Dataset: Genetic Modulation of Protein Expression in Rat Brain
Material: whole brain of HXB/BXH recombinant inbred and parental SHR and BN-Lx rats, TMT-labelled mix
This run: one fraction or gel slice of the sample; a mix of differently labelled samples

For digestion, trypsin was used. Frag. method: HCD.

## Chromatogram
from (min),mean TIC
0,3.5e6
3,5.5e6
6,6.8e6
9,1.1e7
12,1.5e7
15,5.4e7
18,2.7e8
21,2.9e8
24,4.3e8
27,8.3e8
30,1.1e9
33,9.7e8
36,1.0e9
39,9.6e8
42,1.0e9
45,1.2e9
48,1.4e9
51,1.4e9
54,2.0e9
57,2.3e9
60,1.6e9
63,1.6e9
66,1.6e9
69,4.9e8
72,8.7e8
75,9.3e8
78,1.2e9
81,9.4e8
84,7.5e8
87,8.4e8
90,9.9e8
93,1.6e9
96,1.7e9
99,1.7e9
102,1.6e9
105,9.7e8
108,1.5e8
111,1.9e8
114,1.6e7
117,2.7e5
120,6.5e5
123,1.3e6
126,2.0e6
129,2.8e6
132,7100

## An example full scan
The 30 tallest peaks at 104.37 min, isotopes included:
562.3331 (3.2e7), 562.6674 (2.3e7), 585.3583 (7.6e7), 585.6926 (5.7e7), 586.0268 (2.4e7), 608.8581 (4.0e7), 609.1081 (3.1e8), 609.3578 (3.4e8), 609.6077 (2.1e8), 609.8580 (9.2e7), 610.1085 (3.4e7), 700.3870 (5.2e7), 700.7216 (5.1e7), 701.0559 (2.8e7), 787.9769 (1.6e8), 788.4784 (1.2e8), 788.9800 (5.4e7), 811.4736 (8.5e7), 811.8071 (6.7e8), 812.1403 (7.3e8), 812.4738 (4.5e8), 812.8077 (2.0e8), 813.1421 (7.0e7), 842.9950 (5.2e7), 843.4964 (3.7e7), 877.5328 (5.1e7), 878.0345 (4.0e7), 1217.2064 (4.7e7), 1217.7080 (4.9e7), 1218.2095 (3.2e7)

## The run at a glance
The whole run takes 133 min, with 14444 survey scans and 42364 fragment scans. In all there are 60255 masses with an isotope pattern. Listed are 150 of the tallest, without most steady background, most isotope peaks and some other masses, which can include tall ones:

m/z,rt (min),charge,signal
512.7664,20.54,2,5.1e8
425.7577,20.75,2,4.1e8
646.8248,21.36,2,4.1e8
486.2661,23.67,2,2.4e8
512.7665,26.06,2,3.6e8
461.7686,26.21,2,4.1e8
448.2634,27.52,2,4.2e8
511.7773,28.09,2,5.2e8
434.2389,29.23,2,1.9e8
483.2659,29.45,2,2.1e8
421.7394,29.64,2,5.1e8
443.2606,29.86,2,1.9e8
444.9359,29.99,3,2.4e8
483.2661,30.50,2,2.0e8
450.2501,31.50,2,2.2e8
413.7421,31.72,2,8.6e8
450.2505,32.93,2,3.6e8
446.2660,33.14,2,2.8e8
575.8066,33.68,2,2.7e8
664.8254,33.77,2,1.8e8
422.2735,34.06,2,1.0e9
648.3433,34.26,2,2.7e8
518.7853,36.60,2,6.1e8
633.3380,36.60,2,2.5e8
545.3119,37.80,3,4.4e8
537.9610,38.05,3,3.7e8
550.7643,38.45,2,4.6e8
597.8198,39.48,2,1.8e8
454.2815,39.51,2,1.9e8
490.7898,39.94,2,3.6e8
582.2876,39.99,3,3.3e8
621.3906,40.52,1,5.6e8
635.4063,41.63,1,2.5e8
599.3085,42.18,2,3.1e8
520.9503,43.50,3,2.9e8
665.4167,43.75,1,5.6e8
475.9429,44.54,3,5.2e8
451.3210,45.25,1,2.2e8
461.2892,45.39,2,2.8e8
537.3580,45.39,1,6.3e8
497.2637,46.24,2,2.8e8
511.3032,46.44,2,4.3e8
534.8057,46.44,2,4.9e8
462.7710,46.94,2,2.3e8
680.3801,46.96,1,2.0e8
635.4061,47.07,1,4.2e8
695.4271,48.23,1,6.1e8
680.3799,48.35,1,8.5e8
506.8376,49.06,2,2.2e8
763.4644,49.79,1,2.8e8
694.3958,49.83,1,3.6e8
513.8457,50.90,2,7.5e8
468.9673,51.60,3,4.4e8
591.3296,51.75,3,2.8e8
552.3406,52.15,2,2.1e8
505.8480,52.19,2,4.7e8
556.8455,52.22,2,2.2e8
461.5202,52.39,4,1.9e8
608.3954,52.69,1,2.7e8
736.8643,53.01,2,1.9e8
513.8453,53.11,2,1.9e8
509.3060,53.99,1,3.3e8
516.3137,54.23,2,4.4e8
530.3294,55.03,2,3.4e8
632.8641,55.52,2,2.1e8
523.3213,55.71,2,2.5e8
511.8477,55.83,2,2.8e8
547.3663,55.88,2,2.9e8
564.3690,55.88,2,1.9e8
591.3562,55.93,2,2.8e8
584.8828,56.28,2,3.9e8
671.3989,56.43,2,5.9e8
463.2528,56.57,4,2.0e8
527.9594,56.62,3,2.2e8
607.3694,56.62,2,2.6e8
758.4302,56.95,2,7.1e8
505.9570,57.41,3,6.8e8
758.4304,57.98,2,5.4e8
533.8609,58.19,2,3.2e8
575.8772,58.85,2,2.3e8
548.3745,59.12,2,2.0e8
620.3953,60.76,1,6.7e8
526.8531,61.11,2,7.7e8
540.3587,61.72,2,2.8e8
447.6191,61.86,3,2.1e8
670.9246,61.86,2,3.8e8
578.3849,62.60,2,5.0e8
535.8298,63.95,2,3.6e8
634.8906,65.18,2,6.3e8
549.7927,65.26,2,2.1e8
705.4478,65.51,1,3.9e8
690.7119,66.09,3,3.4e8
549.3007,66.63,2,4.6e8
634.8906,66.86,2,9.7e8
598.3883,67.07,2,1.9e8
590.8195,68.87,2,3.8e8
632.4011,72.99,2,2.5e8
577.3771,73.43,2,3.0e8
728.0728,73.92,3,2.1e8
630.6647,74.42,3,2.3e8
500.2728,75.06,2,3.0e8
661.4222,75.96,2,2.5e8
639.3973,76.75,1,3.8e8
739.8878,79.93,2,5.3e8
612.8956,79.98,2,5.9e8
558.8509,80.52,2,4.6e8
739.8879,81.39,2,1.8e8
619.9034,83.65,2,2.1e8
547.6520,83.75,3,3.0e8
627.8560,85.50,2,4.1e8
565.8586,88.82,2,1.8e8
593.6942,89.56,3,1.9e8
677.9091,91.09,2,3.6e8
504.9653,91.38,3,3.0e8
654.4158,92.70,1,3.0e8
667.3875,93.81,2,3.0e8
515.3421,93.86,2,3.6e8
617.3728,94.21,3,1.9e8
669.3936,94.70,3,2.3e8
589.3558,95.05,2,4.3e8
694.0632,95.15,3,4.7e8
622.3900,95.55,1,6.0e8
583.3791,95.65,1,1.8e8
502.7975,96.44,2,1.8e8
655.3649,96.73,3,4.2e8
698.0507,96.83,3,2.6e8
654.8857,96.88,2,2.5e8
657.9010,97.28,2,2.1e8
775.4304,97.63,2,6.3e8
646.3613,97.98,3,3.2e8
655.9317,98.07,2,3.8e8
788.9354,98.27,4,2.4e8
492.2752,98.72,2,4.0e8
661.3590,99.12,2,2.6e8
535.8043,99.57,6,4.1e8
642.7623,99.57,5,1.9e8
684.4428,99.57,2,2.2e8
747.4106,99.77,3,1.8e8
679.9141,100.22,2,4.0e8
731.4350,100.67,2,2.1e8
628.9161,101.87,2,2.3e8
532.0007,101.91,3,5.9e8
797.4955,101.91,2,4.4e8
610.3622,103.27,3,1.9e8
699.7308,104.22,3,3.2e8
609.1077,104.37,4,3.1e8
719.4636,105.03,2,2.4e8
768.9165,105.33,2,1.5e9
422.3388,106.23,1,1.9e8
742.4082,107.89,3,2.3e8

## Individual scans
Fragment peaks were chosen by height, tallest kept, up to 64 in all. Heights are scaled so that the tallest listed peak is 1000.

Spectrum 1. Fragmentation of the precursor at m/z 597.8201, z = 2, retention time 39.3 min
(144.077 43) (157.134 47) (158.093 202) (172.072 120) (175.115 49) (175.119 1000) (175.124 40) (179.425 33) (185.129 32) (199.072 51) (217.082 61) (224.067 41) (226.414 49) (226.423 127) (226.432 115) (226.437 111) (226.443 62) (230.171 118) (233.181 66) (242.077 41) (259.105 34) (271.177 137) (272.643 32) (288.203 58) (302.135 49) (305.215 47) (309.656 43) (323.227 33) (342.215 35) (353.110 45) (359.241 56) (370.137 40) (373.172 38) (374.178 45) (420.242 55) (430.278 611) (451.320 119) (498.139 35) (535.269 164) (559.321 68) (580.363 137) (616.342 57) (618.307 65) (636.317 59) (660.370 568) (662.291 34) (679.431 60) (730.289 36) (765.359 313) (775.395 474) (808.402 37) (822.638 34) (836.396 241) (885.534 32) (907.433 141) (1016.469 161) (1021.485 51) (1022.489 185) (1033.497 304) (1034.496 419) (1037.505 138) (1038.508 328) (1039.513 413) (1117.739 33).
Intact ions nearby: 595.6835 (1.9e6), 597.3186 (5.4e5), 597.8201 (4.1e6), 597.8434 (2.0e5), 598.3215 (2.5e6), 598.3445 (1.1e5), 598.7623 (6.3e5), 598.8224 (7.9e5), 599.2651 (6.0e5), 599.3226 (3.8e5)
Best candidate: [TMTpro]-DDTEAAIR
Conf.: 99%
Source protein: Neurofilament medium polypeptide (Nefm, P12839)
Matched peaks:
(144.077 43)(?) (157.134 47)(int. AI-CO) (158.093 202)(y1-NH3) (172.072 120)(?) (175.115 49)(?) (175.119 1000)(y1) (175.124 40)(?) (179.425 33)(?) (185.129 32)(int. AI) (199.072 51)(int. DT-H2O) (217.082 61)(int. DT) (224.067 41)(?) (226.414 49)(?) (226.423 127)(?) (226.432 115)(?) (226.437 111)(?) (226.443 62)(?) (230.171 118)(?) (233.181 66)(?) (242.077 41)(?) (259.105 34)(?) (271.177 137)(y2-NH3) (272.643 32)(?) (288.203 58)(y2) (302.135 49)(int. TEA) (305.215 47)(cleaved tag) (309.656 43)(?) (323.227 33)(?) (342.215 35)(y3-NH3) (353.110 45)(?) (359.241 56)(y3) (370.137 40)(?) (373.172 38)(int. TEAA) (374.178 45)(?) (420.242 55)(b1) (430.278 611)(y4) (451.320 119)(?) (498.139 35)(?) (535.269 164)(b2) (559.321 68)(y5) (580.363 137)(?) (616.342 57)(?) (618.307 65)(b3-H2O) (636.317 59)(b3) (660.370 568)(y6) (662.291 34)(?) (679.431 60)(?) (730.289 36)(?) (765.359 313)(b4) (775.395 474)(y7) (808.402 37)(a5) (822.638 34)(?) (836.396 241)(b5) (885.534 32)(?) (907.433 141)(b6) (1016.469 161)(?) (1021.485 51)(?) (1022.489 185)(?) (1033.497 304)(?) (1034.496 419)(?) (1037.505 138)(?) (1038.508 328)(?) (1039.513 413)(?) (1117.739 33)(?).

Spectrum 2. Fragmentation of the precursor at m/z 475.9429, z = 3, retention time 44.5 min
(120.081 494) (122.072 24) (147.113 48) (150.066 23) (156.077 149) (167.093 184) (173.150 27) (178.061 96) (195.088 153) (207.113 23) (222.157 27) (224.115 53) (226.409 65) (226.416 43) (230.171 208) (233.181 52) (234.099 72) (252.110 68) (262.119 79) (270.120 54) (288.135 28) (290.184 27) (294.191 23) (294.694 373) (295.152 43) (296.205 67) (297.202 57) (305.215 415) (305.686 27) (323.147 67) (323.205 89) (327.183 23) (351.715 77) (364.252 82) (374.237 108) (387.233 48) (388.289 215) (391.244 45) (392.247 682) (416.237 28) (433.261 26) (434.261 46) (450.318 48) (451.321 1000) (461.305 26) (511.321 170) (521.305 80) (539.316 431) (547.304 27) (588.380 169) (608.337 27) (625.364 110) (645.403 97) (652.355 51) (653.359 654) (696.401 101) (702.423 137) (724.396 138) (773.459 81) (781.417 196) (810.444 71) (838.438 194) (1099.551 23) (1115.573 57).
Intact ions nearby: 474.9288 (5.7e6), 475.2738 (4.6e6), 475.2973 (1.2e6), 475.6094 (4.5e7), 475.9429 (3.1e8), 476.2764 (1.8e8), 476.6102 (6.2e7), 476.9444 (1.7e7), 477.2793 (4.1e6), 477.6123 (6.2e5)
Best candidate: [TMTpro]-SFNAGGHK[TMTpro]
Conf.: 99%
Source protein: Non-selective voltage-gated ion channel VDAC2 (Vdac2, P81155)
Matched peaks:
(120.081 494)(F immonium) (122.072 24)(?) (147.113 48)(?) (150.066 23)(?) (156.077 149)(?) (167.093 184)(int. GH-CO) (173.150 27)(?) (178.061 96)(?) (195.088 153)(int. GH) (207.113 23)(?) (222.157 27)(?) (224.115 53)(?) (226.409 65)(?) (226.416 43)(?) (230.171 208)(?) (233.181 52)(?) (234.099 72)(?) (252.110 68)(int. GGH) (262.119 79)(int. FN) (270.120 54)(?) (288.135 28)(?) (290.184 27)(?) (294.191 23)(?) (294.694 373)(y2(2+)) (295.152 43)(?) (296.205 67)(?) (297.202 57)(?) (305.215 415)(cleaved tag) (305.686 27)(?) (323.147 67)(int. AGGH) (323.205 89)(y3(2+)) (327.183 23)(?) (351.715 77)(y4(2+)) (364.252 82)(a1) (374.237 108)(?) (387.233 48)(y5(2+)) (388.289 215)(?) (391.244 45)(?) (392.247 682)(b1) (416.237 28)(?) (433.261 26)(?) (434.261 46)(?) (450.318 48)(?) (451.321 1000)(y1) (461.305 26)(?) (511.321 170)(a2) (521.305 80)(b2-H2O) (539.316 431)(b2) (547.304 27)(?) (588.380 169)(y2) (608.337 27)(?) (625.364 110)(a3) (645.403 97)(y3) (652.355 51)(?) (653.359 654)(b3) (696.401 101)(a4) (702.423 137)(y4) (724.396 138)(b4) (773.459 81)(y5) (781.417 196)(b5) (810.444 71)(a6) (838.438 194)(b6) (1099.551 23)(?) (1115.573 57)(?).

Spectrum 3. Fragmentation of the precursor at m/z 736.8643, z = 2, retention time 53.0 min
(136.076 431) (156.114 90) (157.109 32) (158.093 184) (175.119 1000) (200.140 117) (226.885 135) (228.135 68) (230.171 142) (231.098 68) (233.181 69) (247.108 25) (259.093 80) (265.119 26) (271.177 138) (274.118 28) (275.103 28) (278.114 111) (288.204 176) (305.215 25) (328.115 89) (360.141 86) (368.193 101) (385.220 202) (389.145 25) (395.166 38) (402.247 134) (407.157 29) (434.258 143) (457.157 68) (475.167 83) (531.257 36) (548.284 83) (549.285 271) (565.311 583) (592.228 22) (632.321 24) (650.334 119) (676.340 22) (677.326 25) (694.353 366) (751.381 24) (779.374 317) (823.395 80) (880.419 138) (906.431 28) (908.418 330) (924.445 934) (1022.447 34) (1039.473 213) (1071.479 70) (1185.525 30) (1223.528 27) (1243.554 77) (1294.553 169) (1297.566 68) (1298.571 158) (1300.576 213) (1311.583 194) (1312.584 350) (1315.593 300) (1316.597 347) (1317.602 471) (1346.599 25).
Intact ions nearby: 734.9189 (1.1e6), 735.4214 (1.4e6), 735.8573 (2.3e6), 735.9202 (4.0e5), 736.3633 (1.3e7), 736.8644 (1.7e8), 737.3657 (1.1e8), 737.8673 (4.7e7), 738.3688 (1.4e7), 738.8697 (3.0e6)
Best candidate: [TMTpro]-EDTEEYNLR
Conf.: 99%
Source protein: Heterogeneous nuclear ribonucleoprotein A3 (Hnrnpa3, Q6URK4)
Matched peaks:
(136.076 431)(Y immonium) (156.114 90)(?) (157.109 32)(y1-H2O) (158.093 184)(y1-NH3) (175.119 1000)(y1) (200.140 117)(int. NL-CO) (226.885 135)(?) (228.135 68)(int. NL) (230.171 142)(?) (231.098 68)(int. TE) (233.181 69)(?) (247.108 25)(?) (259.093 80)(int. EE) (265.119 26)(?) (271.177 138)(y2-NH3) (274.118 28)(?) (275.103 28)(?) (278.114 111)(int. YN) (288.204 176)(y2) (305.215 25)(cleaved tag) (328.115 89)(?) (360.141 86)(int. TEE) (368.193 101)(?) (385.220 202)(y3-NH3) (389.145 25)(int. EYN-H2O) (395.166 38)(?) (402.247 134)(y3) (407.157 29)(int. EYN) (434.258 143)(b1) (457.157 68)(?) (475.167 83)(int. DTEE) (531.257 36)(?) (548.284 83)(y4-NH3) (549.285 271)(b2) (565.311 583)(y4) (592.228 22)(?) (632.321 24)(b3-H2O) (650.334 119)(b3) (676.340 22)(y5-H2O) (677.326 25)(y5-NH3) (694.353 366)(y5) (751.381 24)(a4) (779.374 317)(b4) (823.395 80)(y6) (880.419 138)(a5) (906.431 28)(y7-H2O) (908.418 330)(b5) (924.445 934)(y7) (1022.447 34)(y8-NH3) (1039.473 213)(y8) (1071.479 70)(b6) (1185.525 30)(b7) (1223.528 27)(?) (1243.554 77)(?) (1294.553 169)(?) (1297.566 68)(?) (1298.571 158)(?) (1300.576 213)(?) (1311.583 194)(?) (1312.584 350)(?) (1315.593 300)(?) (1316.597 347)(?) (1317.602 471)(?) (1346.599 25)(?).

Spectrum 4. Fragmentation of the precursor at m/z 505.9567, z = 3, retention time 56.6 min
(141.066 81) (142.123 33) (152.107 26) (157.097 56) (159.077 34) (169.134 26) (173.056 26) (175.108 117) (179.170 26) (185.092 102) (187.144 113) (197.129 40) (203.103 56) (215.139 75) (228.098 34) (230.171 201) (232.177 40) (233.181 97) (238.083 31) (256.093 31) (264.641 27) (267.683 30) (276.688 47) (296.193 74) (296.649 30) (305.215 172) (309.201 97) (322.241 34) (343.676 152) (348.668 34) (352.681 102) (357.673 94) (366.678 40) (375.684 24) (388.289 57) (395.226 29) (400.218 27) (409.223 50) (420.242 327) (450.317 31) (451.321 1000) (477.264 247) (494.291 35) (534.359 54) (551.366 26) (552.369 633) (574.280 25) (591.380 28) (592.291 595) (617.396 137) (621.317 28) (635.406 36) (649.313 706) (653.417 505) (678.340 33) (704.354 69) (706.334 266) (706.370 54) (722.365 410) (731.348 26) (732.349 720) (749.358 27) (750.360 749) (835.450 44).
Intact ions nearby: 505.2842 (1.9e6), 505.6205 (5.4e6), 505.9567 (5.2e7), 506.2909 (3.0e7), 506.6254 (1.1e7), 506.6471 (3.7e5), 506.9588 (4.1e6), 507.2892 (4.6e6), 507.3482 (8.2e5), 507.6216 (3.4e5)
Best candidate: [TMTpro]-DGDGTITTK[TMTpro]
Conf.: 99%
Source protein: Calmodulin-1 (Calm1, P0DP29)
Matched peaks:
(141.066 81)(int. GT-H2O) (142.123 33)(?) (152.107 26)(?) (157.097 56)(?) (159.077 34)(int. GT) (169.134 26)(?) (173.056 26)(int. GD) (175.108 117)(int. TT-CO) (179.170 26)(?) (185.092 102)(int. TT-H2O) (187.144 113)(int. TI-CO) (197.129 40)(int. TI-H2O) (203.103 56)(int. TT) (215.139 75)(int. TI) (228.098 34)(?) (230.171 201)(?) (232.177 40)(?) (233.181 97)(?) (238.083 31)(?) (256.093 31)(?) (264.641 27)(?) (267.683 30)(y2-H2O(2+)) (276.688 47)(y2(2+)) (296.193 74)(?) (296.649 30)(?) (305.215 172)(cleaved tag) (309.201 97)(?) (322.241 34)(?) (343.676 152)(?) (348.668 34)(?) (352.681 102)(?) (357.673 94)(?) (366.678 40)(?) (375.684 24)(?) (388.289 57)(?) (395.226 29)(?) (400.218 27)(?) (409.223 50)(?) (420.242 327)(b1) (450.317 31)(?) (451.321 1000)(y1) (477.264 247)(b2) (494.291 35)(?) (534.359 54)(y2-H2O) (551.366 26)(?) (552.369 633)(y2) (574.280 25)(b3-H2O) (591.380 28)(?) (592.291 595)(b3) (617.396 137)(?) (621.317 28)(a4) (635.406 36)(y3-H2O) (649.313 706)(b4) (653.417 505)(y3) (678.340 33)(?) (704.354 69)(?) (706.334 266)(?) (706.370 54)(?) (722.365 410)(a5) (731.348 26)(?) (732.349 720)(b5-H2O) (749.358 27)(?) (750.360 749)(b5) (835.450 44)(?).

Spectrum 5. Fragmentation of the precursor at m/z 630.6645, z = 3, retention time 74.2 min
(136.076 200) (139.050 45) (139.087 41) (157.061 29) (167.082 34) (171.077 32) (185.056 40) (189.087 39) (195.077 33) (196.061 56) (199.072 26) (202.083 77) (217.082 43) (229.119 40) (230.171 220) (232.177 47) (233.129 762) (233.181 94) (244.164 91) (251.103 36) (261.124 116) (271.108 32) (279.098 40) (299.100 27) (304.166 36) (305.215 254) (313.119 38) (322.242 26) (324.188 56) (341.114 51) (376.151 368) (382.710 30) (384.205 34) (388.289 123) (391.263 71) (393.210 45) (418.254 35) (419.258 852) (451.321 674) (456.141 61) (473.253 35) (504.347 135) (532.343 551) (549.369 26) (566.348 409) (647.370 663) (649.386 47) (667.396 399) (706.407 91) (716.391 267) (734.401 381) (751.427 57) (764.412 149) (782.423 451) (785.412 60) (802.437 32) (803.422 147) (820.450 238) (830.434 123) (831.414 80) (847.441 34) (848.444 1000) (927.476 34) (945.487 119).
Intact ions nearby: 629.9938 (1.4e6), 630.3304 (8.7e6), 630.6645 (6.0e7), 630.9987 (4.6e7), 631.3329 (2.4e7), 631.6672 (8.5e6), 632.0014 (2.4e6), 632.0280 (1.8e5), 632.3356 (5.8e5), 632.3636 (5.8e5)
Best candidate: [TMTpro]-NIDSNPYDTDK[TMTpro]
Conf.: 99%
Source protein: Vesicle-fusing ATPase (Nsf, Q9QUL6)
Matched peaks:
(136.076 200)(Y immonium) (139.050 45)(?) (139.087 41)(?) (157.061 29)(?) (167.082 34)(?) (171.077 32)(?) (185.056 40)(?) (189.087 39)(int. DT-CO) (195.077 33)(?) (196.061 56)(?) (199.072 26)(int. DT-H2O) (202.083 77)(int. SN) (217.082 43)(int. DT) (229.119 40)(int. ID) (230.171 220)(?) (232.177 47)(?) (233.129 762)(int. PY-CO) (233.181 94)(?) (244.164 91)(?) (251.103 36)(int. YD-CO) (261.124 116)(int. PY) (271.108 32)(?) (279.098 40)(int. YD) (299.100 27)(?) (304.166 36)(?) (305.215 254)(cleaved tag) (313.119 38)(?) (322.242 26)(?) (324.188 56)(?) (341.114 51)(?) (376.151 368)(int. PYD) (382.710 30)(y4-H2O(2+)) (384.205 34)(?) (388.289 123)(?) (391.263 71)(a1) (393.210 45)(?) (418.254 35)(?) (419.258 852)(b1) (451.321 674)(y1) (456.141 61)(?) (473.253 35)(?) (504.347 135)(a2) (532.343 551)(b2) (549.369 26)(?) (566.348 409)(y2) (647.370 663)(b3) (649.386 47)(y3-H2O) (667.396 399)(y3) (706.407 91)(a4) (716.391 267)(b4-H2O) (734.401 381)(b4) (751.427 57)(?) (764.412 149)(y4-H2O) (782.423 451)(y4) (785.412 60)(?) (802.437 32)(?) (803.422 147)(?) (820.450 238)(a5) (830.434 123)(b5-H2O) (831.414 80)(b5-NH3) (847.441 34)(?) (848.444 1000)(b5) (927.476 34)(?) (945.487 119)(prec(2+)).

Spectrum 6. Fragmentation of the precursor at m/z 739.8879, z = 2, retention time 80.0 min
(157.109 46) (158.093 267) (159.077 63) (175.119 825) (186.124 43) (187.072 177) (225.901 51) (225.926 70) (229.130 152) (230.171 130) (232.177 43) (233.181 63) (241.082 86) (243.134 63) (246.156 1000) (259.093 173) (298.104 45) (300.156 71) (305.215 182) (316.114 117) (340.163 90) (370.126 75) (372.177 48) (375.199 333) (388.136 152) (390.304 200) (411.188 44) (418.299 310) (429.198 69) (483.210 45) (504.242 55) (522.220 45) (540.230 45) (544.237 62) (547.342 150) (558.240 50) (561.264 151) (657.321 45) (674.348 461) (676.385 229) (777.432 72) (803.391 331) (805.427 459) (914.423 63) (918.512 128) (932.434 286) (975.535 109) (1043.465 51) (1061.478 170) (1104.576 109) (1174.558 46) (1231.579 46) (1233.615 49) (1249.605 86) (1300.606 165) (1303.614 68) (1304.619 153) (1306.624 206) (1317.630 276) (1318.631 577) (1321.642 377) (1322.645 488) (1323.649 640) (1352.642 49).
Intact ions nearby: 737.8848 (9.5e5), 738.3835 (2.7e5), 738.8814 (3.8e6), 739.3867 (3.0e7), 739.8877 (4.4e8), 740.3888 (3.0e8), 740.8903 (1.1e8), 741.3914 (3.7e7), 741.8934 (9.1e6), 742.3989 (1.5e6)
Best candidate: [TMTpro]-IEEELGEEAR
Conf.: 99%
Source protein: Gamma-enolase (Eno2, P07323)
Matched peaks:
(157.109 46)(y1-H2O) (158.093 267)(y1-NH3) (159.077 63)(int. GE-CO) (175.119 825)(y1) (186.124 43)(?) (187.072 177)(int. GE) (225.901 51)(?) (225.926 70)(?) (229.130 152)(y2-NH3) (230.171 130)(?) (232.177 43)(?) (233.181 63)(?) (241.082 86)(int. EE-H2O) (243.134 63)(int. EL) (246.156 1000)(y2) (259.093 173)(int. EE) (298.104 45)(int. GEE-H2O) (300.156 71)(int. ELG) (305.215 182)(cleaved tag) (316.114 117)(int. GEE) (340.163 90)(?) (370.126 75)(int. EEE-H2O) (372.177 48)(int. EEL) (375.199 333)(y3) (388.136 152)(int. EEE) (390.304 200)(a1) (411.188 44)(?) (418.299 310)(b1) (429.198 69)(int. EELG) (483.210 45)(?) (504.242 55)(y4) (522.220 45)(?) (540.230 45)(?) (544.237 62)(y5-NH3) (547.342 150)(b2) (558.240 50)(?) (561.264 151)(y5) (657.321 45)(y6-NH3) (674.348 461)(y6) (676.385 229)(b3) (777.432 72)(a4) (803.391 331)(y7) (805.427 459)(b4) (914.423 63)(y8-H2O) (918.512 128)(b5) (932.434 286)(y8) (975.535 109)(b6) (1043.465 51)(y9-H2O) (1061.478 170)(y9) (1104.576 109)(b7) (1174.558 46)(?) (1231.579 46)(?) (1233.615 49)(b8) (1249.605 86)(?) (1300.606 165)(?) (1303.614 68)(?) (1304.619 153)(?) (1306.624 206)(?) (1317.630 276)(?) (1318.631 577)(?) (1321.642 377)(?) (1322.645 488)(?) (1323.649 640)(?) (1352.642 49)(?).

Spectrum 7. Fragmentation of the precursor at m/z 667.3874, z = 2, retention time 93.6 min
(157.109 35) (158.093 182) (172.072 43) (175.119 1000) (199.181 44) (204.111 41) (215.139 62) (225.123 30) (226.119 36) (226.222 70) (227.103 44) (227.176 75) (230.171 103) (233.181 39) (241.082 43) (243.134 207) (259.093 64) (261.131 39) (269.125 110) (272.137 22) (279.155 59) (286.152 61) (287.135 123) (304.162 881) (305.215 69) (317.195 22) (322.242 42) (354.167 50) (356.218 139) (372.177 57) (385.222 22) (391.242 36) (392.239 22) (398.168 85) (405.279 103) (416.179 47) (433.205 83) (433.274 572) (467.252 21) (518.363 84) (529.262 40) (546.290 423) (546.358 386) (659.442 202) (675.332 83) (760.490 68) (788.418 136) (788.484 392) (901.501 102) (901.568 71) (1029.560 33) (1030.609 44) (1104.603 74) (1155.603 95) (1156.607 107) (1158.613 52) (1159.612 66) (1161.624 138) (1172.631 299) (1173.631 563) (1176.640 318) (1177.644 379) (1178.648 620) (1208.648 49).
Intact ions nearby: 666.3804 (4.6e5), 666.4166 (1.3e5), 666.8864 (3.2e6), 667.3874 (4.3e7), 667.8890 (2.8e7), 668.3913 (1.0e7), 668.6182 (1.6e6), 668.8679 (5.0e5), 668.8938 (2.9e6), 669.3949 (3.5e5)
Best candidate: [TMTpro]-QILELEER
Conf.: 99%
Source protein: Alpha-internexin (Ina, P23565)
Matched peaks:
(157.109 35)(y1-H2O) (158.093 182)(y1-NH3) (172.072 43)(?) (175.119 1000)(y1) (199.181 44)(int. IL-CO) (204.111 41)(?) (215.139 62)(int. LE-CO) (225.123 30)(int. LE-H2O) (226.119 36)(?) (226.222 70)(?) (227.103 44)(?) (227.176 75)(int. IL) (230.171 103)(?) (233.181 39)(?) (241.082 43)(int. EE-H2O) (243.134 207)(int. LE) (259.093 64)(int. EE) (261.131 39)(?) (269.125 110)(?) (272.137 22)(?) (279.155 59)(?) (286.152 61)(y2-H2O) (287.135 123)(y2-NH3) (304.162 881)(y2) (305.215 69)(cleaved tag) (317.195 22)(?) (322.242 42)(?) (354.167 50)(int. ELE-H2O) (356.218 139)(int. ILE) (372.177 57)(int. ELE) (385.222 22)(?) (391.242 36)(?) (392.239 22)(?) (398.168 85)(?) (405.279 103)(a1) (416.179 47)(y3-NH3) (433.205 83)(y3) (433.274 572)(b1) (467.252 21)(?) (518.363 84)(a2) (529.262 40)(y4-NH3) (546.290 423)(y4) (546.358 386)(b2) (659.442 202)(b3) (675.332 83)(y5) (760.490 68)(a4) (788.418 136)(y6) (788.484 392)(b4) (901.501 102)(y7) (901.568 71)(b5) (1029.560 33)(?) (1030.609 44)(b6) (1104.603 74)(?) (1155.603 95)(?) (1156.607 107)(?) (1158.613 52)(?) (1159.612 66)(?) (1161.624 138)(?) (1172.631 299)(?) (1173.631 563)(?) (1176.640 318)(?) (1177.644 379)(?) (1178.648 620)(?) (1208.648 49)(?).

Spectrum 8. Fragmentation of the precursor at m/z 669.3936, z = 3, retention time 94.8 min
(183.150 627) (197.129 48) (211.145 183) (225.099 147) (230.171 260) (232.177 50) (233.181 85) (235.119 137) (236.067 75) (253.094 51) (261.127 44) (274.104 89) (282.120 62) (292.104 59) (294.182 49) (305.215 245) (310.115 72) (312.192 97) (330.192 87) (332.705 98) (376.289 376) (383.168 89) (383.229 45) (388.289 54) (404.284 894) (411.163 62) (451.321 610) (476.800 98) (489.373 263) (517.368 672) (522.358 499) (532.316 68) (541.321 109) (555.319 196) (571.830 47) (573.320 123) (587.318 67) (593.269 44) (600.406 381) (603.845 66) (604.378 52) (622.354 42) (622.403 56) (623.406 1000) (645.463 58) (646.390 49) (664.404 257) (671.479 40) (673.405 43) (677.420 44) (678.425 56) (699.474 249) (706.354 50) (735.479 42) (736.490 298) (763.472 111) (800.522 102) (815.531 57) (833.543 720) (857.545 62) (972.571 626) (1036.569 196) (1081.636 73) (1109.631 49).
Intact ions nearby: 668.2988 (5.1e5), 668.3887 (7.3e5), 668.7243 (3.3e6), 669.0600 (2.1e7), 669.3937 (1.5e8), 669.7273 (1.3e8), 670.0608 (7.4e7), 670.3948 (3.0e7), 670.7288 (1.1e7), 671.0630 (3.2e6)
Best candidate: [TMTpro]-VIM[Oxidation]VTGDHPITAK[TMTpro]
Conf.: 99%
Source protein: Sodium/potassium-transporting ATPase subunit alpha-2 (Atp1a2, P06686) (or a close relative)
Matched peaks:
(183.150 627)(int. PI-CO) (197.129 48)(?) (211.145 183)(int. PI) (225.099 147)(int. DH-CO) (230.171 260)(?) (232.177 50)(?) (233.181 85)(?) (235.119 137)(int. HP) (236.067 75)(?) (253.094 51)(int. DH) (261.127 44)(int. IM[Oxidation]) (274.104 89)(int. TGD) (282.120 62)(?) (292.104 59)(?) (294.182 49)(int. PIT-H2O) (305.215 245)(cleaved tag) (310.115 72)(int. GDH) (312.192 97)(int. PIT) (330.192 87)(?) (332.705 98)(?) (376.289 376)(a1) (383.168 89)(?) (383.229 45)(int. PITA) (388.289 54)(?) (404.284 894)(b1) (411.163 62)(int. TGDH) (451.321 610)(y1) (476.800 98)(y6-H2O(2+)) (489.373 263)(a2) (517.368 672)(b2) (522.358 499)(y2) (532.316 68)(?) (541.321 109)(?) (555.319 196)(?) (571.830 47)(y8(2+)) (573.320 123)(?) (587.318 67)(b8(2+)) (593.269 44)(?) (600.406 381)(b3-CH4SO) (603.845 66)(?) (604.378 52)(?) (622.354 42)(y9(2+)) (622.403 56)(?) (623.406 1000)(y3) (645.463 58)(?) (646.390 49)(b3-H2O) (664.404 257)(b3) (671.479 40)(?) (673.405 43)(?) (677.420 44)(?) (678.425 56)(?) (699.474 249)(b4-CH4SO) (706.354 50)(?) (735.479 42)(a4) (736.490 298)(y4) (763.472 111)(b4) (800.522 102)(b5-CH4SO) (815.531 57)(y5-H2O) (833.543 720)(y5) (857.545 62)(b6-CH4SO) (972.571 626)(b7-CH4SO) (1036.569 196)(b7) (1081.636 73)(?) (1109.631 49)(b8-CH4SO).

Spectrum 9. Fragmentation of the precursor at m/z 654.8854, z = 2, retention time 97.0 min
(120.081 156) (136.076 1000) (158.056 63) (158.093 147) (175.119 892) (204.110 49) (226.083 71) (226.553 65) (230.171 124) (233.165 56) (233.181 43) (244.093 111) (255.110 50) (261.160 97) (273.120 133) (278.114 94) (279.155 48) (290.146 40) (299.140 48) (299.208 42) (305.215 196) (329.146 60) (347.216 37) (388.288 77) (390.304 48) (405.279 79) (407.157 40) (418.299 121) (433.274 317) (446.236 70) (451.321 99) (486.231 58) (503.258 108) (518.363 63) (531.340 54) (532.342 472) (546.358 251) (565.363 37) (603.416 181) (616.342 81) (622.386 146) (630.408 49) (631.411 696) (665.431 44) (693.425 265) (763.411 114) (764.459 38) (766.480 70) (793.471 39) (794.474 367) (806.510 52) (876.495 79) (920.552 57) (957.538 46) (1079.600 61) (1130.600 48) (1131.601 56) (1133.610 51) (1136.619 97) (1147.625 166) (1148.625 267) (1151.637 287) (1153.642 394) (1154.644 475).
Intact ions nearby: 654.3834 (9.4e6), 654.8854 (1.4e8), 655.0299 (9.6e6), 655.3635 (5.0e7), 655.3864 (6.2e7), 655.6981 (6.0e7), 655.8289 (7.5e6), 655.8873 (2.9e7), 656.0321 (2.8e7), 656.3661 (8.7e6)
Best candidate: [TMTpro]-QIFLGGVDR
Conf.: 99%
Source protein: ADP/ATP translocase 1 (Slc25a4, Q05962)
Matched peaks:
(120.081 156)(F immonium) (136.076 1000)(?) (158.056 63)(?) (158.093 147)(y1-NH3) (175.119 892)(y1) (204.110 49)(?) (226.083 71)(?) (226.553 65)(?) (230.171 124)(?) (233.165 56)(?) (233.181 43)(?) (244.093 111)(?) (255.110 50)(?) (261.160 97)(?) (273.120 133)(y2-NH3) (278.114 94)(?) (279.155 48)(?) (290.146 40)(y2) (299.140 48)(?) (299.208 42)(?) (305.215 196)(cleaved tag) (329.146 60)(int. GGVD) (347.216 37)(?) (388.288 77)(?) (390.304 48)(?) (405.279 79)(a1) (407.157 40)(?) (418.299 121)(?) (433.274 317)(b1) (446.236 70)(y4) (451.321 99)(?) (486.231 58)(y5-NH3) (503.258 108)(y5) (518.363 63)(a2) (531.340 54)(?) (532.342 472)(?) (546.358 251)(b2) (565.363 37)(?) (603.416 181)(?) (616.342 81)(y6) (622.386 146)(?) (630.408 49)(?) (631.411 696)(?) (665.431 44)(a3) (693.425 265)(b3) (763.411 114)(y7) (764.459 38)(?) (766.480 70)(?) (793.471 39)(?) (794.474 367)(?) (806.510 52)(b4) (876.495 79)(y8) (920.552 57)(b6) (957.538 46)(?) (1079.600 61)(?) (1130.600 48)(?) (1131.601 56)(?) (1133.610 51)(?) (1136.619 97)(?) (1147.625 166)(?) (1148.625 267)(?) (1151.637 287)(?) (1153.642 394)(?) (1154.644 475)(?).
Probably co-isolated: [TMTpro]-INVYYNEAAGNK[TMTpro] (3+, m/z 655.36): 451.321 -> y1 | 532.342 -> b2 | 565.363 -> y2 | 622.386 -> y3 | 631.411 -> b3 | 764.459 -> y5 | 794.474 -> b4 | 957.538 -> b5

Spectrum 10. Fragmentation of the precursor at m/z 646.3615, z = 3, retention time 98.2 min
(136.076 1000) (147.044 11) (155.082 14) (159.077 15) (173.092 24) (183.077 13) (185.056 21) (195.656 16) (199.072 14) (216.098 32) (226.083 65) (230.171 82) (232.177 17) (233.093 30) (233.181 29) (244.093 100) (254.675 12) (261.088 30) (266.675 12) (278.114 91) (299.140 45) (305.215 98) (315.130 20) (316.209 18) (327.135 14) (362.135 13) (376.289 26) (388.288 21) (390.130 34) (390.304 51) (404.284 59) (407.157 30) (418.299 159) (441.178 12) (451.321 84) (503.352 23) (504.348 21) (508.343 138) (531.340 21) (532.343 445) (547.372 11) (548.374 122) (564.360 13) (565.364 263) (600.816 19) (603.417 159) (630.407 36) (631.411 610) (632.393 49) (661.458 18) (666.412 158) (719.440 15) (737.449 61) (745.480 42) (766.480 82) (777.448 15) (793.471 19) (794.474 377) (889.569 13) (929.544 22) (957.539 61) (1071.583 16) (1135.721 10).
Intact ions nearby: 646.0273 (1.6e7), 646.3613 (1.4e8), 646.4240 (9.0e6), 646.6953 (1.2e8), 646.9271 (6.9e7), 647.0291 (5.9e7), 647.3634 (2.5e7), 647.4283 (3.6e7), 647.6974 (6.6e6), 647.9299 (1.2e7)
Best candidate: [TMTpro]-INVYYNEATGGK[TMTpro]
Conf.: 99%
Source protein: Tubulin beta-4B chain (Tubb4b, Q6P9T8)
Matched peaks:
(136.076 1000)(Y immonium) (147.044 11)(?) (155.082 14)(int. AT-H2O) (159.077 15)(int. TG) (173.092 24)(int. AT) (183.077 13)(?) (185.056 21)(?) (195.656 16)(?) (199.072 14)(?) (216.098 32)(int. TGG) (226.083 65)(int. NE-H2O) (230.171 82)(?) (232.177 17)(?) (233.093 30)(?) (233.181 29)(?) (244.093 100)(int. NE) (254.675 12)(y2(2+)) (261.088 30)(?) (266.675 12)(?) (278.114 91)(int. YN) (299.140 45)(int. YY-CO) (305.215 98)(cleaved tag) (315.130 20)(int. NEA) (316.209 18)(?) (327.135 14)(int. YY) (362.135 13)(?) (376.289 26)(?) (388.288 21)(?) (390.130 34)(?) (390.304 51)(a1) (404.284 59)(?) (407.157 30)(int. YNE) (418.299 159)(b1) (441.178 12)(int. YYN) (451.321 84)(y1) (503.352 23)(?) (504.348 21)(a2) (508.343 138)(y2) (531.340 21)(?) (532.343 445)(b2) (547.372 11)(?) (548.374 122)(?) (564.360 13)(?) (565.364 263)(y3) (600.816 19)(?) (603.417 159)(a3) (630.407 36)(?) (631.411 610)(b3) (632.393 49)(?) (661.458 18)(?) (666.412 158)(y4) (719.440 15)(y5-H2O) (737.449 61)(y5) (745.480 42)(?) (766.480 82)(a4) (777.448 15)(b4-NH3) (793.471 19)(?) (794.474 377)(b4) (889.569 13)(?) (929.544 22)(a5) (957.539 61)(b5) (1071.583 16)(b6) (1135.721 10)(?).

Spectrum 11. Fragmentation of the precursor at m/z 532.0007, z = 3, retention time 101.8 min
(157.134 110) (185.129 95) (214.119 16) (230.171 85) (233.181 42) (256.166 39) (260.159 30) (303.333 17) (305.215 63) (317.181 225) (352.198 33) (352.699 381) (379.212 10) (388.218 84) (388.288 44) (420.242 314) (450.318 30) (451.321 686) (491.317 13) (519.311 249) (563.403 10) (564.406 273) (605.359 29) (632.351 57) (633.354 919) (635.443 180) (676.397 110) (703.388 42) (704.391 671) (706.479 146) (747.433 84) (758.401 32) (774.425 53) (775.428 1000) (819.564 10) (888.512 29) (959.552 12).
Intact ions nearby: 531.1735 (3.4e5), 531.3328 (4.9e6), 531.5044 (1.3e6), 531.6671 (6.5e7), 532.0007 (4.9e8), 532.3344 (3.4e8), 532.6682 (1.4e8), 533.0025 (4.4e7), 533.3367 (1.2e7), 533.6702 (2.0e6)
Best candidate: [TMTpro]-DVNAAIAAIK[TMTpro]
Conf.: 99%
Source protein: Tubulin alpha-4A chain (Tuba4a, Q5XIF6)
Matched peaks:
(157.134 110)(int. AI-CO) (185.129 95)(int. AI) (214.119 16)(int. VN) (230.171 85)(?) (233.181 42)(?) (256.166 39)(int. AAI) (260.159 30)(?) (303.333 17)(?) (305.215 63)(cleaved tag) (317.181 225)(?) (352.198 33)(?) (352.699 381)(?) (379.212 10)(?) (388.218 84)(?) (388.288 44)(?) (420.242 314)(b1) (450.318 30)(?) (451.321 686)(y1) (491.317 13)(a2) (519.311 249)(b2) (563.403 10)(?) (564.406 273)(y2) (605.359 29)(a3) (632.351 57)(?) (633.354 919)(b3) (635.443 180)(y3) (676.397 110)(a4) (703.388 42)(?) (704.391 671)(b4) (706.479 146)(y4) (747.433 84)(a5) (758.401 32)(b5-NH3) (774.425 53)(?) (775.428 1000)(b5) (819.564 10)(y5) (888.512 29)(b6) (959.552 12)(b7).

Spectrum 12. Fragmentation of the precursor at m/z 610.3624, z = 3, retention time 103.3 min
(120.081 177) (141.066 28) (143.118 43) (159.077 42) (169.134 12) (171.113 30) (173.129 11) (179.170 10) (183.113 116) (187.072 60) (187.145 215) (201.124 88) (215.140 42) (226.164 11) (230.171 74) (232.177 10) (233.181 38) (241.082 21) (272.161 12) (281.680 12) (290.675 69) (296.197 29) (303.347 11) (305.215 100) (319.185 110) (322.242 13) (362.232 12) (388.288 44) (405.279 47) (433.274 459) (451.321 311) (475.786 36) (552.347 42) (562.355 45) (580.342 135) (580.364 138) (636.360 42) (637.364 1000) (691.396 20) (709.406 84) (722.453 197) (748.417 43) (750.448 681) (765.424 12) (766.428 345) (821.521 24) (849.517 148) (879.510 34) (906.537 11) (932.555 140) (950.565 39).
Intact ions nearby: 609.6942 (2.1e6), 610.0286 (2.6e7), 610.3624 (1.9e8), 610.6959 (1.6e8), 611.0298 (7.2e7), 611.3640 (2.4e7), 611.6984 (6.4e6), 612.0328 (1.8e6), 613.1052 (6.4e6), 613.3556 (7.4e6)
Best candidate: [TMTpro]-QFGIVTIGEEK[TMTpro]
Conf.: 99%
Source protein: Neuronal membrane glycoprotein M6-a (Gpm6a, Q812E9)
Matched peaks:
(120.081 177)(F immonium) (141.066 28)(?) (143.118 43)(int. GI-CO) (159.077 42)(int. GE-CO) (169.134 12)(?) (171.113 30)(int. GI) (173.129 11)(int. VT-CO) (179.170 10)(?) (183.113 116)(int. VT-H2O) (187.072 60)(int. GE) (187.145 215)(int. TI-CO) (201.124 88)(int. VT) (215.140 42)(int. TI) (226.164 11)(y1(2+)) (230.171 74)(?) (232.177 10)(?) (233.181 38)(?) (241.082 21)(?) (272.161 12)(int. TIG) (281.680 12)(y2-H2O(2+)) (290.675 69)(?) (296.197 29)(?) (303.347 11)(?) (305.215 100)(cleaved tag) (319.185 110)(?) (322.242 13)(?) (362.232 12)(?) (388.288 44)(?) (405.279 47)(a1) (433.274 459)(b1) (451.321 311)(y1) (475.786 36)(?) (552.347 42)(a2) (562.355 45)(y2-H2O) (580.342 135)(b2) (580.364 138)(y2) (636.360 42)(?) (637.364 1000)(b3) (691.396 20)(y3-H2O) (709.406 84)(y3) (722.453 197)(a4) (748.417 43)(y4-H2O) (750.448 681)(b4) (765.424 12)(?) (766.428 345)(y4) (821.521 24)(a5) (849.517 148)(b5) (879.510 34)(y5) (906.537 11)(?) (932.555 140)(b6-H2O) (950.565 39)(b6).

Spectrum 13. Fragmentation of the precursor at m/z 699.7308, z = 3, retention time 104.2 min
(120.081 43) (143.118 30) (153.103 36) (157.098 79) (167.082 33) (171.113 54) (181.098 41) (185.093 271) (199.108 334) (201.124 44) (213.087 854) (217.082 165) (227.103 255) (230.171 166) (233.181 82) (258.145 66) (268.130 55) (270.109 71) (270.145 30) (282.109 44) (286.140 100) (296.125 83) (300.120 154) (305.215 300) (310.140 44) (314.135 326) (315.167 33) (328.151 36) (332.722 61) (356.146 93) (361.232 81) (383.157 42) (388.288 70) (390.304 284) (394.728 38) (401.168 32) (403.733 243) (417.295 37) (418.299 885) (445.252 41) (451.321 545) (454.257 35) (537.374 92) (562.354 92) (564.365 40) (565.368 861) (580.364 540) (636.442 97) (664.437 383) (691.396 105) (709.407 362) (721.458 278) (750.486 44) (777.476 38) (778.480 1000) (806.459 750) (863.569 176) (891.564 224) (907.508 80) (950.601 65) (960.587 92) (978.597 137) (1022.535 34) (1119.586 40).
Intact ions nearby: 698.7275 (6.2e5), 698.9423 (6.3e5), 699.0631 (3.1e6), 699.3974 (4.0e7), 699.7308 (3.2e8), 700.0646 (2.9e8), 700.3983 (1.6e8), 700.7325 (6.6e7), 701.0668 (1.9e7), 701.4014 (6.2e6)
Best candidate: [TMTpro]-IFVGGLSPDTPEEK[TMTpro]
Conf.: 99%
Source protein: Heterogeneous nuclear ribonucleoprotein D0 (Hnrnpd, Q9JJ54)
Matched peaks:
(120.081 43)(F immonium) (143.118 30)(int. GL-CO) (153.103 36)(?) (157.098 79)(int. VG) (167.082 33)(int. SP-H2O) (171.113 54)(int. GL) (181.098 41)(int. TP-H2O) (185.093 271)(int. SP) (199.108 334)(int. TP) (201.124 44)(int. LS) (213.087 854)(int. PD) (217.082 165)(int. DT) (227.103 255)(int. PE) (230.171 166)(?) (233.181 82)(?) (258.145 66)(int. GLS) (268.130 55)(?) (270.109 71)(?) (270.145 30)(?) (282.109 44)(int. SPD-H2O) (286.140 100)(?) (296.125 83)(int. PDT-H2O) (300.120 154)(int. SPD) (305.215 300)(cleaved tag) (310.140 44)(int. TPE-H2O) (314.135 326)(int. PDT) (315.167 33)(int. GGLS) (328.151 36)(int. TPE) (332.722 61)(?) (356.146 93)(int. PEE) (361.232 81)(?) (383.157 42)(?) (388.288 70)(?) (390.304 284)(a1) (394.728 38)(y4-H2O(2+)) (401.168 32)(int. SPDT) (403.733 243)(y4(2+)) (417.295 37)(?) (418.299 885)(b1) (445.252 41)(y5-H2O(2+)) (451.321 545)(y1) (454.257 35)(y5(2+)) (537.374 92)(a2) (562.354 92)(y2-H2O) (564.365 40)(?) (565.368 861)(b2) (580.364 540)(y2) (636.442 97)(a3) (664.437 383)(b3) (691.396 105)(y3-H2O) (709.407 362)(y3) (721.458 278)(b4) (750.486 44)(a5) (777.476 38)(?) (778.480 1000)(b5) (806.459 750)(y4) (863.569 176)(a6) (891.564 224)(b6) (907.508 80)(y5) (950.601 65)(a7) (960.587 92)(b7-H2O) (978.597 137)(b7) (1022.535 34)(y6) (1119.586 40)(y7).

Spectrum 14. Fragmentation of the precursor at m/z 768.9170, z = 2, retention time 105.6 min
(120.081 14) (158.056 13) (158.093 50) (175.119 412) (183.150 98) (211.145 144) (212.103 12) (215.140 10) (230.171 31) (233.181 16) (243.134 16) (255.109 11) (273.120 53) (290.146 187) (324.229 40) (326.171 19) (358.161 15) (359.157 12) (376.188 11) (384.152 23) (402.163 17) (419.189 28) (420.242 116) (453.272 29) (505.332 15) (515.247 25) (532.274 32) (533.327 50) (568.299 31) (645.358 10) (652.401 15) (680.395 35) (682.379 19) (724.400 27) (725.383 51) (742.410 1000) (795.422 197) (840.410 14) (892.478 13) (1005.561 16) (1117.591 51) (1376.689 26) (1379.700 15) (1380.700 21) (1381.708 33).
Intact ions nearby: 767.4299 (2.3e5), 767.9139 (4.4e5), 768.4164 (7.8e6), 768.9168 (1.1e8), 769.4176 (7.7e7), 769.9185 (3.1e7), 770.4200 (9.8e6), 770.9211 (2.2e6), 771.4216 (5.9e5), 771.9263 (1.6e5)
Best candidate: [TMTpro]-DLFDPIIEDR
Conf.: 99%
Source protein: Creatine kinase B-type (Ckb, P07335)
Matched peaks:
(120.081 14)(F immonium) (158.056 13)(?) (158.093 50)(y1-NH3) (175.119 412)(y1) (183.150 98)(int. PI-CO) (211.145 144)(int. PI) (212.103 12)(?) (215.140 10)(int. IE-CO) (230.171 31)(?) (233.181 16)(?) (243.134 16)(int. IE) (255.109 11)(?) (273.120 53)(y2-NH3) (290.146 187)(y2) (324.229 40)(int. PII) (326.171 19)(int. DPI) (358.161 15)(int. IED) (359.157 12)(?) (376.188 11)(int. LFD) (384.152 23)(?) (402.163 17)(y3-NH3) (419.189 28)(y3) (420.242 116)(b1) (453.272 29)(int. PIIE) (505.332 15)(a2) (515.247 25)(y4-NH3) (532.274 32)(y4) (533.327 50)(b2) (568.299 31)(int. PIIED) (645.358 10)(y5) (652.401 15)(a3) (680.395 35)(b3) (682.379 19)(?) (724.400 27)(y6-H2O) (725.383 51)(y6-NH3) (742.410 1000)(y6) (795.422 197)(b4) (840.410 14)(y7-NH3) (892.478 13)(b5) (1005.561 16)(b6) (1117.591 51)(y9) (1376.689 26)(?) (1379.700 15)(?) (1380.700 21)(?) (1381.708 33)(?).

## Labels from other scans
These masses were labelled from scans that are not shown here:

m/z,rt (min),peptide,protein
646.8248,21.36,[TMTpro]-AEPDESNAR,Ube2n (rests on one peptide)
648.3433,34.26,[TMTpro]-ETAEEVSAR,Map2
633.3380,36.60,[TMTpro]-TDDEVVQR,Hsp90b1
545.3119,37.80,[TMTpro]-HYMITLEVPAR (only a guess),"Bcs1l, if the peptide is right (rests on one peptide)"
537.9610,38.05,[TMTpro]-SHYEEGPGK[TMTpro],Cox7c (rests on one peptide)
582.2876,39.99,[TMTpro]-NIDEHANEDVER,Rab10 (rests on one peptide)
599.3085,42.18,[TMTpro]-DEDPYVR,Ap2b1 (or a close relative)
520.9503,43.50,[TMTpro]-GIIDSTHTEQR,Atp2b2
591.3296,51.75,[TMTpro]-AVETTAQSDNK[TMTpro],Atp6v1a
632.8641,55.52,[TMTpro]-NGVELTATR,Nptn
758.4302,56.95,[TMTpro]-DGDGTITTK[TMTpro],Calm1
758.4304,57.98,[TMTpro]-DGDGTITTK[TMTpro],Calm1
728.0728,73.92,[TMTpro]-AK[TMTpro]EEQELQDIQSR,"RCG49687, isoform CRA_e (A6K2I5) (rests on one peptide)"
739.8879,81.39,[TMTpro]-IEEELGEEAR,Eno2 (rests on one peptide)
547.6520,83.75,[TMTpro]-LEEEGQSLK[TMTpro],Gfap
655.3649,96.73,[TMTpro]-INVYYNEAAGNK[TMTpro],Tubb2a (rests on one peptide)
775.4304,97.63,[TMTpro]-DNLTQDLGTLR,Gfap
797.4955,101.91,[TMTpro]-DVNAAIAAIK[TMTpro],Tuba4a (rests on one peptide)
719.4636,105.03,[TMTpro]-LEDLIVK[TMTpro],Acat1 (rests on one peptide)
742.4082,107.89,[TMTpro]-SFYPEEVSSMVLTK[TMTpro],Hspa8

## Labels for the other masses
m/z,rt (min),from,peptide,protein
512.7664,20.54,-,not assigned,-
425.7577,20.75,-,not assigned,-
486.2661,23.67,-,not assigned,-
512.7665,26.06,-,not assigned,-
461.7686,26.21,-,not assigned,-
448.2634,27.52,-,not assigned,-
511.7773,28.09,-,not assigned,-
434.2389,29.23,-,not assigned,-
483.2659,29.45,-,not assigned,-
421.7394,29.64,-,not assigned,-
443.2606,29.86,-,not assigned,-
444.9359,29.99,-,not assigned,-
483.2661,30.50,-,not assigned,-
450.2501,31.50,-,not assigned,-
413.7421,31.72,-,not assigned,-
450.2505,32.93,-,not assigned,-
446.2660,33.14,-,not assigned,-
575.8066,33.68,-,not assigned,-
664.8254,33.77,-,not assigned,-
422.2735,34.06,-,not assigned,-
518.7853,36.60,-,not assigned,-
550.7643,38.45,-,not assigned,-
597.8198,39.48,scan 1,[TMTpro]-DDTEAAIR,Nefm
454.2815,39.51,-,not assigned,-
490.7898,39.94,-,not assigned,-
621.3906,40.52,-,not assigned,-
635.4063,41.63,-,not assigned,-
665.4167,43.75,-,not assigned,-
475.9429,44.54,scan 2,[TMTpro]-SFNAGGHK[TMTpro],Vdac2
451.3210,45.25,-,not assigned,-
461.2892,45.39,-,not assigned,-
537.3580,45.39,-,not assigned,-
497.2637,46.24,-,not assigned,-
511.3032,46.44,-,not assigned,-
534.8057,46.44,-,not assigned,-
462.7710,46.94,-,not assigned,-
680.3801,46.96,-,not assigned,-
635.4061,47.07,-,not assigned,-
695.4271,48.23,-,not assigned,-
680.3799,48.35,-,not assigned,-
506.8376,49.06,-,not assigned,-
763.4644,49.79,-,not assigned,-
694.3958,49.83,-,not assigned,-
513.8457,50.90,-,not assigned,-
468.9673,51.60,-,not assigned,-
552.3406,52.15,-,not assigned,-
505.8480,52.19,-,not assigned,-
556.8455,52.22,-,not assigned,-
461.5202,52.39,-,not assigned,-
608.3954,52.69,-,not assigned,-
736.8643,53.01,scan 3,[TMTpro]-EDTEEYNLR,Hnrnpa3
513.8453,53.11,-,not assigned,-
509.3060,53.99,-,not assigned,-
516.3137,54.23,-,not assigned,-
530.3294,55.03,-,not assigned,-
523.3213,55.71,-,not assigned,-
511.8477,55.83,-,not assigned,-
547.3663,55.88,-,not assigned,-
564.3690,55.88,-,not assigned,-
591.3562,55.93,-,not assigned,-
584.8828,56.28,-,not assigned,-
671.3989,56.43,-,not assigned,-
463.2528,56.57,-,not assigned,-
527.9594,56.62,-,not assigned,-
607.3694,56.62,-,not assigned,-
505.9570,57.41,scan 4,[TMTpro]-DGDGTITTK[TMTpro],Calm1
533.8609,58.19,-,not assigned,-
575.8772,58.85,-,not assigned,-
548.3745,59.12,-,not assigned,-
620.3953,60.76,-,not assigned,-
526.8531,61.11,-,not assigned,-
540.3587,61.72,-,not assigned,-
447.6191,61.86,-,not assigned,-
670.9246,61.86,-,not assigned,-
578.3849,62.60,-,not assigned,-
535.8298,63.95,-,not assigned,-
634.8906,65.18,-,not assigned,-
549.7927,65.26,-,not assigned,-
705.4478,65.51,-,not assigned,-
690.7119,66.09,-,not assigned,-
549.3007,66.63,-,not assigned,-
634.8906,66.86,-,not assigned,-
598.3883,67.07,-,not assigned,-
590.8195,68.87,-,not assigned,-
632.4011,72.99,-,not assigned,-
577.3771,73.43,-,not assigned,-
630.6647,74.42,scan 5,[TMTpro]-NIDSNPYDTDK[TMTpro],Nsf
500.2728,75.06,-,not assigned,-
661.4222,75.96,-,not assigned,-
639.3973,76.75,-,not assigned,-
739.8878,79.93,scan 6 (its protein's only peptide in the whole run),[TMTpro]-IEEELGEEAR,Eno2 (rests on one peptide)
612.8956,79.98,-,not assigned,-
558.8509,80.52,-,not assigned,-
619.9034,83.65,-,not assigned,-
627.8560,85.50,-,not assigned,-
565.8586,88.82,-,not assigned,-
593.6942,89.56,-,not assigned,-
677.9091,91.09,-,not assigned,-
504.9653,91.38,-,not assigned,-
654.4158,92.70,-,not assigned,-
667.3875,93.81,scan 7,[TMTpro]-QILELEER,Ina
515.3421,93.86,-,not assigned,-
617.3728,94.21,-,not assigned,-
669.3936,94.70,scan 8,[TMTpro]-VIM[Oxidation]VTGDHPITAK[TMTpro],Atp1a2 (or a close relative)
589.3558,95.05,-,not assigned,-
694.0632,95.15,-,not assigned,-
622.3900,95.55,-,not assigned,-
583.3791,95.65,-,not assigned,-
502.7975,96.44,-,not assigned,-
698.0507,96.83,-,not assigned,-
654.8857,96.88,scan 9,[TMTpro]-QIFLGGVDR,Slc25a4
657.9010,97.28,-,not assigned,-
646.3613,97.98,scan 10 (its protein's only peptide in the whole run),[TMTpro]-INVYYNEATGGK[TMTpro],Tubb4b (rests on one peptide)
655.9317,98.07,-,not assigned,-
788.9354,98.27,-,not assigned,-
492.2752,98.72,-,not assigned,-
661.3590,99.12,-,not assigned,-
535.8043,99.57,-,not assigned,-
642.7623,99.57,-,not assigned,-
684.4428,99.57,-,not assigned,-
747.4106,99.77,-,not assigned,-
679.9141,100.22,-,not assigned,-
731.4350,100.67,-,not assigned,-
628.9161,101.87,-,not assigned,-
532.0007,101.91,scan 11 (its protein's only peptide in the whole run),[TMTpro]-DVNAAIAAIK[TMTpro],Tuba4a (rests on one peptide)
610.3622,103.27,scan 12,[TMTpro]-QFGIVTIGEEK[TMTpro],Gpm6a
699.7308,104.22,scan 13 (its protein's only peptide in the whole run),[TMTpro]-IFVGGLSPDTPEEK[TMTpro],Hnrnpd (rests on one peptide)
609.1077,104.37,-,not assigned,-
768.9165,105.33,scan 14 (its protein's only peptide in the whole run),[TMTpro]-DLFDPIIEDR,Ckb (rests on one peptide)
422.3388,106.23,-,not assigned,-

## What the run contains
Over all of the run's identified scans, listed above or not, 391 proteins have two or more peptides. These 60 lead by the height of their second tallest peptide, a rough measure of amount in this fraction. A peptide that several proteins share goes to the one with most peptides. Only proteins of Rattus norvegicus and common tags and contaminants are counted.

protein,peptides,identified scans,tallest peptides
"Glial fibrillary acidic protein (Gfap, P47819)",2,19,6.3e8 3.0e8
"V-type proton ATPase catalytic subunit A (Atp6v1a, A0A1W2Q641)",3,10,2.8e8 1.7e8 1.4e6
"Vesicle-fusing ATPase (Nsf, Q9QUL6)",5,20,2.3e8 1.5e8 5.2e7
"Tubulin alpha-1A chain (Tuba1a, P68370) (or a close relative)",6,94,7.4e8 1.3e8 8.6e7
"Microtubule-associated protein 1A (Map1a, P34926)",5,12,1.0e8 9.9e7 4.8e6
"Cytoplasmic dynein 1 heavy chain 1 (Dync1h1, P38650)",9,25,1.0e8 9.8e7 2.0e7
"Microtubule-associated protein 2 (Map2, P15146)",6,16,2.7e8 9.8e7 6.4e7
"Microtubule-associated protein 6 (Map6, Q63560)",3,5,1.3e8 9.6e7 5.6e6
"Heat shock cognate 71 kDa protein (Hspa8, P63018)",5,24,2.3e8 8.8e7 2.9e7
"Septin-7 (Septin7, Q9WVC0)",5,8,1.7e8 8.7e7 2.6e7
"Elongation factor Tu, mitochondrial (Tufm, P85834)",6,23,1.3e8 6.8e7 1.1e7
"Dynamin-1 (Dnm1, P21575)",5,13,1.7e8 6.8e7 8.2e6
"Rab GDP dissociation inhibitor alpha (Gdi1, P50398)",4,51,8.3e7 4.8e7 3.7e7
"Spectrin alpha chain, non-erythrocytic 1 (Sptan1, P16086)",10,32,1.2e8 4.8e7 1.3e7
"Fumarate hydratase, mitochondrial (Fh, P14408)",2,6,1.6e8 4.0e7
"Ras-related protein Rab-1A (Rab1A, Q6NYB7)",3,5,7.5e7 3.8e7 2.1e7
"Alpha-synuclein (Snca, P37377)",2,12,3.4e8 3.7e7
"Albumin (Alb, P02770)",6,17,6.5e7 3.6e7 8.5e6
"Vimentin (Vim, P31000)",3,8,6.9e7 3.6e7 4.2e5
"Large ribosomal subunit protein uL1 (Rpl10a, P62907)",2,7,6.8e7 3.4e7
"Talin 1 (Tln1, G3V852)",4,7,9.0e7 3.2e7 8.0e6
"ATP synthase F(1) complex catalytic subunit beta, mitochondrial (Atp5f1b, P10719)",5,21,7.3e7 2.9e7 2.7e6
"Myosin-9 (Myh9, Q62812)",2,7,1.4e8 2.8e7
"60 kDa heat shock protein, mitochondrial (Hspd1, P63039)",3,6,3.6e7 2.6e7 9.4e6
"Guanine nucleotide-binding protein G(o) subunit alpha (Gnao1, P59215)",3,15,1.8e8 2.5e7 2.2e6
"Tubulin beta-5 chain (Tubb5, P69897) (or a close relative)",4,63,4.4e7 2.3e7 1.0e7
"Prohibitin 1 (Phb1, P67779)",2,14,1.1e8 2.3e7
"Isoform 2 of Septin-5 (Septin5, Q9JJM9-2) (or a close relative)",3,8,2.6e7 2.2e7 5.0e6
"RNA-binding motif protein, X chromosome retrogene-like (Rbmxrtl, P84586) (or a close relative)",2,8,2.8e7 2.2e7
"Sodium/potassium-transporting ATPase subunit alpha-2 (Atp1a2, P06686)",7,15,2.3e8 2.0e7 1.8e7
"Glutamate receptor ionotropic, NMDA 1 (Grin1, P35439)",4,7,3.0e7 2.0e7 1.8e7
"Aconitate hydratase, mitochondrial (Aco2, Q9ER34)",2,6,1.4e8 2.0e7
"Dynamin-1-like protein (Dnm1l, O35303)",3,14,5.8e7 1.9e7 1.1e6
"Ankyrin 2 (Ank2, A0A0G2KAS9)",8,13,2.1e7 1.9e7 8.7e6
"Profilin-1 (Pfn1, P62963)",2,9,2.6e7 1.8e7
"Heat shock 70 kDa protein 4 (Hspa4, O88600)",2,6,6.6e7 1.8e7
"Actin-related protein 3 (Actr3, Q4V7C7)",2,4,2.4e7 1.8e7
"Heterogeneous nuclear ribonucleoprotein A3 (Hnrnpa3, Q6URK4)",3,14,1.9e8 1.7e7 1.4e7
"Inositol 1,4,5-trisphosphate-gated calcium channel ITPR1 (Itpr1, P29994)",4,9,5.6e7 1.7e7 1.3e7
"Alpha-enolase (Eno1, P04764)",4,10,2.3e8 1.6e7 6.9e6
"Reticulon-1 (Rtn1, Q64548)",2,7,1.2e8 1.6e7
"Tripeptidyl-peptidase 2 (Tpp2, Q64560)",3,3,1.0e8 1.6e7 5.5e6
"Myosin-10 (Myh10, Q9JLT0)",6,14,1.6e7 1.5e7 1.4e7
"Non-selective voltage-gated ion channel VDAC2 (Vdac2, P81155)",2,7,5.2e8 1.5e7
"Neurotrimin (Ntm, Q62718)",3,5,1.1e8 1.5e7 1.6e5
"Carbonic anhydrase 4 (Ca4, P48284)",2,4,2.7e7 1.5e7
"Homer protein homolog 3 (Homer3, Q9Z2X5)",2,3,7.4e7 1.5e7
"Dystonin (Dst, A0A8I5ZQD4)",5,7,1.7e7 1.4e7 3.2e6
"Contactin associated protein 2 (Cntnap2, A0A8I6GH02)",4,10,1.7e7 1.3e7 5.4e6
"Stress-70 protein, mitochondrial (Hspa9, P48721)",3,5,3.1e7 1.3e7 6.1e5
"ubiquitinyl hydrolase 1 (Usp9x, A0A0G2K2C7)",3,5,2.9e7 1.3e7 1.7e6
"Apoptosis-inducing factor 1, mitochondrial (Aifm1, Q9JM53)",2,4,1.5e7 1.3e7
"Contactin-1 (Cntn1, Q63198)",4,7,1.5e8 1.2e7 5.8e6
"Sodium/potassium-transporting ATPase subunit alpha-3 (Atp1a3, P06687)",3,6,1.3e7 1.2e7 6.8e5
"CD166 antigen (Alcam, O35112)",2,6,1.3e7 1.2e7
"Ubiquitin carboxyl-terminal hydrolase 47 (Usp47, F1MAA1)",2,3,1.4e7 1.2e7
"Claudin-11 (Cldn11, Q99P82)",2,6,1.4e8 1.1e7
"Phosphoacetylglucosamine mutase (Pgm3, A6I1U8)",2,4,2.4e7 1.1e7
"ADP/ATP translocase 1 (Slc25a4, Q05962)",2,3,2.5e8 1.1e7
"Protein piccolo (Pclo, Q9JKS6)",6,11,1.4e7 1.0e7 7.3e6